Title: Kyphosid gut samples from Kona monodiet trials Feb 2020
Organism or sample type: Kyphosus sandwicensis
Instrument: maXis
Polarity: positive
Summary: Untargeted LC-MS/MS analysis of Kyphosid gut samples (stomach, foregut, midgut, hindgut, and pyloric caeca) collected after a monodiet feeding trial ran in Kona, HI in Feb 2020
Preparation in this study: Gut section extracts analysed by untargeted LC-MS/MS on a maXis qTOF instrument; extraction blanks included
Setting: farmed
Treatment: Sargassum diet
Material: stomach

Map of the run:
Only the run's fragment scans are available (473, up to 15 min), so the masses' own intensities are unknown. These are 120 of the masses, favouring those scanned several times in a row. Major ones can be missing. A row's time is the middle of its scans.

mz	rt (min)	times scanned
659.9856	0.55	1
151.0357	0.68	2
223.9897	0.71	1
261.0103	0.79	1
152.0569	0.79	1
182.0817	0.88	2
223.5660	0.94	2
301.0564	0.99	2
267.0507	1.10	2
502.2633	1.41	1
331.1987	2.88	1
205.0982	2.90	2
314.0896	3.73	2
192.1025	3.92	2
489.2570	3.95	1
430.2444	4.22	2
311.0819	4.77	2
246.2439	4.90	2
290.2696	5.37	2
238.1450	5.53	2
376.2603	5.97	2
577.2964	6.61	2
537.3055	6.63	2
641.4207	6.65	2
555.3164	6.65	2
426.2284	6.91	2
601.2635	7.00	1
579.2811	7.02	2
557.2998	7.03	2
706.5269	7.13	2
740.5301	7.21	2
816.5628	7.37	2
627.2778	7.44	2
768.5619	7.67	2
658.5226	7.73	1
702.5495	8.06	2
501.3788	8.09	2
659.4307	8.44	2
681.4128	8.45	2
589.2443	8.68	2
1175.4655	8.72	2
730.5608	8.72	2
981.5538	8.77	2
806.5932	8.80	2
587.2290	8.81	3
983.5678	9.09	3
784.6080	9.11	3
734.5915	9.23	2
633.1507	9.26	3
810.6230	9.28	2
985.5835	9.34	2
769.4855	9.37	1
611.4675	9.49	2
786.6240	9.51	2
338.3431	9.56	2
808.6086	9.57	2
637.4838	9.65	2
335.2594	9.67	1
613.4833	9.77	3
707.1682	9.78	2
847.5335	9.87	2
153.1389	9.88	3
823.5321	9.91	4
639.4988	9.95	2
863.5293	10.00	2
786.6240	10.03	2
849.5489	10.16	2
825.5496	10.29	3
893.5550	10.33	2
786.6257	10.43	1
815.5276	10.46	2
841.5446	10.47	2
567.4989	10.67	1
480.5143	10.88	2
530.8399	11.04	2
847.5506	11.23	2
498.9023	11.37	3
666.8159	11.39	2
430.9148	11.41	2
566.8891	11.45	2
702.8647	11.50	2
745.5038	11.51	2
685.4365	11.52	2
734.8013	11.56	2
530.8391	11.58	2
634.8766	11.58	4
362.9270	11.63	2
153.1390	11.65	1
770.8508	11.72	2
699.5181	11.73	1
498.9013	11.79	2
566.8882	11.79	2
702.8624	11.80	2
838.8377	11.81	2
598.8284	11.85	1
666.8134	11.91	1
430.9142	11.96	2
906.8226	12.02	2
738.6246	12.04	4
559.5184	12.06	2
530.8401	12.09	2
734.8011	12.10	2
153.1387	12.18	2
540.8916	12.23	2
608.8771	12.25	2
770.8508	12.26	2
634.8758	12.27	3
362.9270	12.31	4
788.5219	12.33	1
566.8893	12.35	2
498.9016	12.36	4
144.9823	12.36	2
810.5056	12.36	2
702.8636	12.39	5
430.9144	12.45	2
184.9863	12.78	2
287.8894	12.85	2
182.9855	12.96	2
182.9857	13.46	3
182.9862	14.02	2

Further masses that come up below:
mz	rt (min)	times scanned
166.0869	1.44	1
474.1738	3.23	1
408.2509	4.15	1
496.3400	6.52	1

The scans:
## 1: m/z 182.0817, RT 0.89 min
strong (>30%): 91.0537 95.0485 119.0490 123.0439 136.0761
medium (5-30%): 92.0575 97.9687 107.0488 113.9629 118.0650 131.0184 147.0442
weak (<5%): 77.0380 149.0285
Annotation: Putatively Tyrosine (C9H11NO3, [M+H]+): NC(Cc1ccc(O)cc1)C(=O)O

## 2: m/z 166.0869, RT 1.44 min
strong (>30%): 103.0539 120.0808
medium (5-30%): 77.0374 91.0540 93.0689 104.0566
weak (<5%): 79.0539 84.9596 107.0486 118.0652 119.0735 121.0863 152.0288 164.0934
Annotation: [M+H]+, C9H11NO2, c1ccc(CC(N)C(=O)O)cc1, Phenylalanine [level 2]

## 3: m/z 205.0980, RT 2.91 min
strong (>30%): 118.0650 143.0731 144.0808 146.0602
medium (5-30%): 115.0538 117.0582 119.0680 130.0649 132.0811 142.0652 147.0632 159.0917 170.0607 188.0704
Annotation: [M+H]+ of Tryptophan (C11H12N2O2); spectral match. NC(Cc1c[nH]c2ccccc12)C(=O)O

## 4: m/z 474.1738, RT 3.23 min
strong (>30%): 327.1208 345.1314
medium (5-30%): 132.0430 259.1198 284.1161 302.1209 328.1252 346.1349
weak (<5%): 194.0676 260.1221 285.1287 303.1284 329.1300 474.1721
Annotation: Losses from the precursor: C5H7NO3 to 345.1314. Likely Folinic acid, Nc1nc(=O)c2c([nH]1)NCC(CNc1ccc(C(=O)NC(CCC(=O)O)C(=O)O)cc1)N2C=O (C20H23N7O7, [M+H]+). Class: Carboxylic acids and derivatives.
Chance of each structure for C20H23N7O7 [M+H]+:
- Folinic acid, Nc1nc(=O)c2c([nH]1)NCC(CNc1ccc(C(=O)NC(CCC(=O)O)C(=O)O)cc1)N2C=O (75%)
- CN1C(=O)c2nc(N)nc(=O)n2CC1CNc1ccc(C(=O)NC(CCC(=O)O)C(=O)O)cc1 (5%)
- 10-Formyltetrahydrofolate, Nc1nc2c(c(=O)[nH]1)NC(CN(C=O)c1ccc(C(=O)NC(CCC(=O)O)C(=O)O)cc1)CN2 (3%)
- not listed (17%)

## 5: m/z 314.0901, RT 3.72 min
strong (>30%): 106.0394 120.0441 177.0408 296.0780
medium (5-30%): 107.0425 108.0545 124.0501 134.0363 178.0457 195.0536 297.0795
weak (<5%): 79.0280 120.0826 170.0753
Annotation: Losses from the precursor: H2O to 296.0780. Likely 4-[(2,4-dioxo-1H-pteridin-6-yl)methylamino]benzoic acid, O=C(O)c1ccc(NCc2cnc3[nH]c(=O)[nH]c(=O)c3n2)cc1 (C14H11N5O4, [M+H]+). Class: Pteridines and derivatives.
Chance of each structure for C14H11N5O4 [M+H]+:
- 4-[(2,4-dioxo-1H-pteridin-6-yl)methylamino]benzoic acid, O=C(O)c1ccc(NCc2cnc3[nH]c(=O)[nH]c(=O)c3n2)cc1 (75%)
- not listed (25%)

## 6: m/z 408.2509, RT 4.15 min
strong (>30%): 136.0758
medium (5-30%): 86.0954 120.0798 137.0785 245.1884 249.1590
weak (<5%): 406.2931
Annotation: Tentatively Tyr-Leu-Ile, CCC(C)C(NC(=O)C(CC(C)C)NC(=O)C(N)Cc1ccc(O)cc1)C(=O)O or a related isomer (C21H33N3O5, [M+H]+).
Chance of each structure for C21H33N3O5 [M+H]+:
- Tyr-Leu-Leu, CC(C)CC(NC(=O)C(CC(C)C)NC(=O)C(N)Cc1ccc(O)cc1)C(=O)O (4%)
- Tyr-Leu-Ile, CCC(C)C(NC(=O)C(CC(C)C)NC(=O)C(N)Cc1ccc(O)cc1)C(=O)O (4%)
- Neurotensin 11-13, CCC(C)C(NC(=O)C(N)Cc1ccc(O)cc1)C(=O)NC(CC(C)C)C(=O)O (3%)
- Leu-Tyr-Ile, CCC(C)C(NC(=O)C(Cc1ccc(O)cc1)NC(=O)C(N)CC(C)C)C(=O)O (3%)
- not listed (86%)

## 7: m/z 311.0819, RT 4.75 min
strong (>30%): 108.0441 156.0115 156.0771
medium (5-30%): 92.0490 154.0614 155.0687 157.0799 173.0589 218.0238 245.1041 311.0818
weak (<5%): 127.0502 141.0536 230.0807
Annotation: Likely Sulfadimethoxine, COc1cc(NS(=O)(=O)c2ccc(N)cc2)nc(OC)n1 (C12H14N4O4S, [M+H]+).
Chance of each structure for C12H14N4O4S [M+H]+:
- Sulfadimethoxine, COc1cc(NS(=O)(=O)c2ccc(N)cc2)nc(OC)n1 (79%)
- sulphamoprine, COc1cc(OC)nc(NS(=O)(=O)c2ccc(N)cc2)n1 (9%)
- Sulfadoxine, COc1ncnc(NS(=O)(=O)c2ccc(N)cc2)c1OC (5%)
- not listed (7%)

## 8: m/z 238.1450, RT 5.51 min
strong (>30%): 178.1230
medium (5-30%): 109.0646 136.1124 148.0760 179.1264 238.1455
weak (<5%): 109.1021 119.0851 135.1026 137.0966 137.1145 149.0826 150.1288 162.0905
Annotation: Losses from the precursor: C2H4O2 to 178.1230. C13H20NO3+; most likely C13H19NO3 as [M+H]+. No structure assigned.

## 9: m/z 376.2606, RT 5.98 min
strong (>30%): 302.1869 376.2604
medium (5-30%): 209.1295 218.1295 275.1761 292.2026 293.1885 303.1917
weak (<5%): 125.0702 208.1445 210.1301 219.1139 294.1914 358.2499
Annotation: Likely CC(C)(C)C(=O)Nc1cc(NC(=O)C(C)(C)C)cc(NC(=O)C(C)(C)C)c1 (C21H33N3O3, [M+H]+).
Chance of each structure for C21H33N3O3 [M+H]+:
- CC(C)(C)C(=O)Nc1cc(NC(=O)C(C)(C)C)cc(NC(=O)C(C)(C)C)c1 (71%)
- not listed (29%)

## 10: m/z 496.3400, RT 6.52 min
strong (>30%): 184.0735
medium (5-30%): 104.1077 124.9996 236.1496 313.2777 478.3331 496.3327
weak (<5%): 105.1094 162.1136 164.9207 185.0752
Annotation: Lipid: LPC 16:0 (C24H50NO7P, [M+H]+).

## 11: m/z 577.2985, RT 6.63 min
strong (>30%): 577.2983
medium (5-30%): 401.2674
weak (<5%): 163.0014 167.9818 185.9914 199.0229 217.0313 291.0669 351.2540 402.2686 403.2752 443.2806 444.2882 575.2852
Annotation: Losses from the precursor: C6H8O6 to 401.2674. C29H46NaO10+; most likely C29H46O10 as [M+Na]+. No structure assigned.

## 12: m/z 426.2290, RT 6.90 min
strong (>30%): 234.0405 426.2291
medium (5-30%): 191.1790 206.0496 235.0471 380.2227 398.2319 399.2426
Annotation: Losses from the precursor: CO to 398.2319, CH2O2 to 380.2227. Tentatively Saccharoquinoline, CC1(C)CCCC2(C)C1CCC1(C)Oc3c(O)c(O)c4nc(C(=O)O)ccc4c3CC12 (C25H31NO5, [M+H]+).
Chance of each structure for C25H31NO5 [M+H]+:
- Saccharoquinoline, CC1(C)CCCC2(C)C1CCC1(C)Oc3c(O)c(O)c4nc(C(=O)O)ccc4c3CC12 (55%)
- not listed (45%)

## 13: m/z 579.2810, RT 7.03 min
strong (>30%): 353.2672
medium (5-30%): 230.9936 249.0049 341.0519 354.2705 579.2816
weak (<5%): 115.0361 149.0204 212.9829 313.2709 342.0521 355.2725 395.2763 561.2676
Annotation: Likely the lipid SQMG 16:0 (C25H48O11S, [M+Na]+).

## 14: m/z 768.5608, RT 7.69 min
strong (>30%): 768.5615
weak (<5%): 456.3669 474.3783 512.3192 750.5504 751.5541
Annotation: Losses from the precursor: H2O to 750.5504. Tentatively the lipid HexCer 37:4;O4 (C43H77NO10, [M+H]+).

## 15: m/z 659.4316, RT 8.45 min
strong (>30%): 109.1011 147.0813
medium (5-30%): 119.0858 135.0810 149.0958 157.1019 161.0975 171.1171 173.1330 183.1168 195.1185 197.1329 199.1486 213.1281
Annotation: [M+H]+, C42H58O6, CC(=O)OC1CC(C)(C)C(=C=CC(C)=CC=CC(C)=CC=CC=C(C)C=CC=C(C)C(=O)CC23OC2(C)CC(O)CC3(C)C)C(C)(O)C1, Fucoxanthin [level 2]

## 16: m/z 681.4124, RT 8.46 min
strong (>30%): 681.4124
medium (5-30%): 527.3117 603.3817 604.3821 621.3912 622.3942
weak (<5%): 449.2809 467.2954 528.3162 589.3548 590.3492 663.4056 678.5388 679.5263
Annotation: Comes out with scan 15, and the two masses fit one molecule, C42H58O6, as [M+H]+ there and [M+Na]+ here. Losses from the precursor: C2H4O2 to 621.3912. Likely Fucoxanthin, CC(=O)OC1CC(C)(C)C(=C=CC(C)=CC=CC(C)=CC=CC=C(C)C=CC=C(C)C(=O)CC23OC2(C)CC(O)CC3(C)C)C(C)(O)C1 (C42H58O6, [M+Na]+).
Chance of each structure for C42H58O6 [M+Na]+:
- Fucoxanthin, CC(=O)OC1CC(C)(C)C(=C=CC(C)=CC=CC(C)=CC=CC=C(C)C=CC=C(C)C(=O)CC23OC2(C)CC(O)CC3(C)C)C(C)(O)C1 (79%)
- CC(=O)OC1CC(C)(C)C2(C=CC(C)=CC=CC(C)=CC=CC=C(C)C=CC=C(C)C(=O)CC34OC3(C)CC(O)CC4(C)C)OC2(C)C1 (3%)
- not listed (18%)

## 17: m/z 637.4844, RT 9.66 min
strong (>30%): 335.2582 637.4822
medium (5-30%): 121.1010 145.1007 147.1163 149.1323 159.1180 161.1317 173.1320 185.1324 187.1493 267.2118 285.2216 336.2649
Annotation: C41H65O5+; most likely C41H64O5 as [M+H]+. No structure assigned.

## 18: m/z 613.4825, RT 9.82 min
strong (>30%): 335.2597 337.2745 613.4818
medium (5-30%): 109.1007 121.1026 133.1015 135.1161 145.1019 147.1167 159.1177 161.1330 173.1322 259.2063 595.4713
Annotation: C39H65O5+; most likely C39H64O5 as [M+H]+. No structure assigned.

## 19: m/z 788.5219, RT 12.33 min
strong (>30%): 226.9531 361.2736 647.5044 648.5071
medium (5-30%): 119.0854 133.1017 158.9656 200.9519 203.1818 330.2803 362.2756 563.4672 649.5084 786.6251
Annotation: Fragments are those of a phosphatidylethanolamine. Mass fits PE 40:8, C45H74NO8P, as [M+H]+.

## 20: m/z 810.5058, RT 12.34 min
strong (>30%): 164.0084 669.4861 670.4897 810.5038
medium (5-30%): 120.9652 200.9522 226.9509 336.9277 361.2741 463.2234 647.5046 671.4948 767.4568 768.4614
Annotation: Appears at about the same time as scan 19, and together they fit one molecule, C45H74NO8P, as [M+H]+ there and [M+Na]+ here. That would make the ion C45H74NNaO8P+.

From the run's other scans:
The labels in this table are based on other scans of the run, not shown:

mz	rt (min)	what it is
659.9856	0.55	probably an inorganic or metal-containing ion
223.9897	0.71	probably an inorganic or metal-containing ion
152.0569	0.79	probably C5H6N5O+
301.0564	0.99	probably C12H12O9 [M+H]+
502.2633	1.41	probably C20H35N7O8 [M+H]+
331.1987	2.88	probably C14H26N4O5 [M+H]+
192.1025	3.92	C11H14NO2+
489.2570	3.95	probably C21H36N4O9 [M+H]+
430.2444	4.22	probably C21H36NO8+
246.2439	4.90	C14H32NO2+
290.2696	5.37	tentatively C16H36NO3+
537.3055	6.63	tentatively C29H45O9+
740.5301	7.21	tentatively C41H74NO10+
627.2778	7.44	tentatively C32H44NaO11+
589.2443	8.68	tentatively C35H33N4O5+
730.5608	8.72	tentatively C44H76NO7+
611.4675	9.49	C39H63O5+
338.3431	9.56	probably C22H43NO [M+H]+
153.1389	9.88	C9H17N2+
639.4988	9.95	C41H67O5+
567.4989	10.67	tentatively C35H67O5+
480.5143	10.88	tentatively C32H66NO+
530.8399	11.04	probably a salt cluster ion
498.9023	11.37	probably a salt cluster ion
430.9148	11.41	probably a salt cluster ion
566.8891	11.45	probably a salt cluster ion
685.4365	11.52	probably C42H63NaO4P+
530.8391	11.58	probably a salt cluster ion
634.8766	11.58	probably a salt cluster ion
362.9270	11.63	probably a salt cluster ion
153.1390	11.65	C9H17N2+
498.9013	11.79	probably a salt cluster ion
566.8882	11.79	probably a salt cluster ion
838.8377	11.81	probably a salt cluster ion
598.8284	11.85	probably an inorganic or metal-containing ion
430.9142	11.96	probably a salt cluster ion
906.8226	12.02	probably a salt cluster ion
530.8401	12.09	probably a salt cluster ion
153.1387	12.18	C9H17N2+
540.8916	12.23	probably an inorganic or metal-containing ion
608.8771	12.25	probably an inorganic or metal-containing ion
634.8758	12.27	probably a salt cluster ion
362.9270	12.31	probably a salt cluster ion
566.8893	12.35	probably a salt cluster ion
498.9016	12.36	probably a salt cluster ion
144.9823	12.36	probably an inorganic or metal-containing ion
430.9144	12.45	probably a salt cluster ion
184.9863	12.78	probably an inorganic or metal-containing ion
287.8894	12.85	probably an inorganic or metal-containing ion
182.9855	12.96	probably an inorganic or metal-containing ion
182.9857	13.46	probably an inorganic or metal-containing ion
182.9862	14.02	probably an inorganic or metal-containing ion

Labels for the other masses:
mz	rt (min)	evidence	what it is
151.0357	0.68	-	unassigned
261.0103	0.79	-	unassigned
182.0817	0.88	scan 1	putatively Tyrosine, C9H11NO3 [M+H]+
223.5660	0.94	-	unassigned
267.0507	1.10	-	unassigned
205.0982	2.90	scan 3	putatively Tryptophan, C11H12N2O2 [M+H]+
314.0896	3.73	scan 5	likely 4-[(2,4-dioxo-1H-pteridin-6-yl)methylamino]benzoic acid, C14H11N5O4 [M+H]+
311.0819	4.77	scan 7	likely Sulfadimethoxine, C12H14N4O4S [M+H]+, often an added standard
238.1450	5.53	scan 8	probably C13H19NO3 [M+H]+
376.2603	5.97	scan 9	likely CC(C)(C)C(=O)Nc1cc(NC(=O)C(C)(C)C)cc(NC(=O)C(C)(C)C)c1, C21H33N3O3 [M+H]+, usually a lab contaminant
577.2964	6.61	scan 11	probably C29H46O10 [M+Na]+
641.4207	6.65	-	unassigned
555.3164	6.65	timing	probably [M+H]+ of the molecule that gives 577.2964 (C29H46O10)
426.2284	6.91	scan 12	tentatively Saccharoquinoline, C25H31NO5 [M+H]+
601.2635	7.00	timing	probably [M+2Na-H]+ of the molecule that gives 579.2811 (likely SQMG 16:0)
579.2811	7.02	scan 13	likely SQMG 16:0, C25H48O11S [M+Na]+
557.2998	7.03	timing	probably [M+H]+ of the molecule that gives 579.2811 (likely SQMG 16:0)
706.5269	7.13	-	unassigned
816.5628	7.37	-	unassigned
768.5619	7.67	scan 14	tentatively HexCer 37:4;O4, C43H77NO10 [M+H]+
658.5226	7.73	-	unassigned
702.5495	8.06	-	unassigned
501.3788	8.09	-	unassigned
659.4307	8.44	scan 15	putatively Fucoxanthin, C42H58O6 [M+H]+
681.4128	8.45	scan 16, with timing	probably [M+Na]+ of the molecule that gives 659.4307 (putatively Fucoxanthin)
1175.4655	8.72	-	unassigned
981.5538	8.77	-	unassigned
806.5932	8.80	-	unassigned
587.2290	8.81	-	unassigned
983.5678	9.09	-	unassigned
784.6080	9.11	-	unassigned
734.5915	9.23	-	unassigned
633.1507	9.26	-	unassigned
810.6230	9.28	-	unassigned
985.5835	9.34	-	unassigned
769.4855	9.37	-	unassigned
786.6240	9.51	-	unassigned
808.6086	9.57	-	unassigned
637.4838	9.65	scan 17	probably C41H64O5 [M+H]+
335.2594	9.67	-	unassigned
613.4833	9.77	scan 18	probably C39H64O5 [M+H]+
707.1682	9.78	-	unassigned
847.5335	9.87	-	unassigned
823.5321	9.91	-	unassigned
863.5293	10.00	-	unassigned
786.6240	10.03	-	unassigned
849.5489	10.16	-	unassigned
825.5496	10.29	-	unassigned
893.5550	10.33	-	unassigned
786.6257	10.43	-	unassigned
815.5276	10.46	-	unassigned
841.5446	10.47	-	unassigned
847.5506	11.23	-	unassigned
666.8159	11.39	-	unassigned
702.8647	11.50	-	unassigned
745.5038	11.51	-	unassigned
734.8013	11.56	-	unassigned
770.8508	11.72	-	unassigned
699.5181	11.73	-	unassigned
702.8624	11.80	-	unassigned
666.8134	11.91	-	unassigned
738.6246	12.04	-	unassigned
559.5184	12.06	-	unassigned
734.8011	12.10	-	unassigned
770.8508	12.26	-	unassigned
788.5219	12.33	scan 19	PE 40:8, C45H74NO8P [M+H]+
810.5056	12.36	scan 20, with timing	probably [M+Na]+ of the molecule that gives 788.5219 (PE 40:8)
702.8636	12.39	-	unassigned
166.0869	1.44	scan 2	putatively Phenylalanine, C9H11NO2 [M+H]+
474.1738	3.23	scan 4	likely Folinic acid, C20H23N7O7 [M+H]+
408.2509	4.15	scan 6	tentatively Tyr-Leu-Ile or an isomer, C21H33N3O5 [M+H]+
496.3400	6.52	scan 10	LPC 16:0, C24H50NO7P [M+H]+

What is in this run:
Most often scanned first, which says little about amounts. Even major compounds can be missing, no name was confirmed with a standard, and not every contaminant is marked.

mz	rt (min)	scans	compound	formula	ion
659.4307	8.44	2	putatively Fucoxanthin	C42H58O6	[M+H]+
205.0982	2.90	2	putatively Tryptophan	C11H12N2O2	[M+H]+
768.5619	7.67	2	tentatively HexCer 37:4;O4	C43H77NO10	[M+H]+
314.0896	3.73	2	likely 4-[(2,4-dioxo-1H-pteridin-6-yl)methylamino]benzoic acid	C14H11N5O4	[M+H]+
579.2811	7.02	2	likely SQMG 16:0	C25H48O11S	[M+Na]+
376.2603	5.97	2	likely CC(C)(C)C(=O)Nc1cc(NC(=O)C(C)(C)C)cc(NC(=O)C(C)(C)C)c1, usually a lab contaminant	C21H33N3O3	[M+H]+
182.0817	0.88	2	putatively Tyrosine	C9H11NO3	[M+H]+
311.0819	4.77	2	likely Sulfadimethoxine, often an added standard	C12H14N4O4S	[M+H]+
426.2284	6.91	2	tentatively Saccharoquinoline	C25H31NO5	[M+H]+
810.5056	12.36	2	PE 40:8	C45H74NO8P	probably [M+Na]+
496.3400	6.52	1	LPC 16:0	C24H50NO7P	[M+H]+
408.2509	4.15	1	tentatively Tyr-Leu-Ile or an isomer	C21H33N3O5	[M+H]+
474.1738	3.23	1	likely Folinic acid	C20H23N7O7	[M+H]+
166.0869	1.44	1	putatively Phenylalanine	C9H11NO2	[M+H]+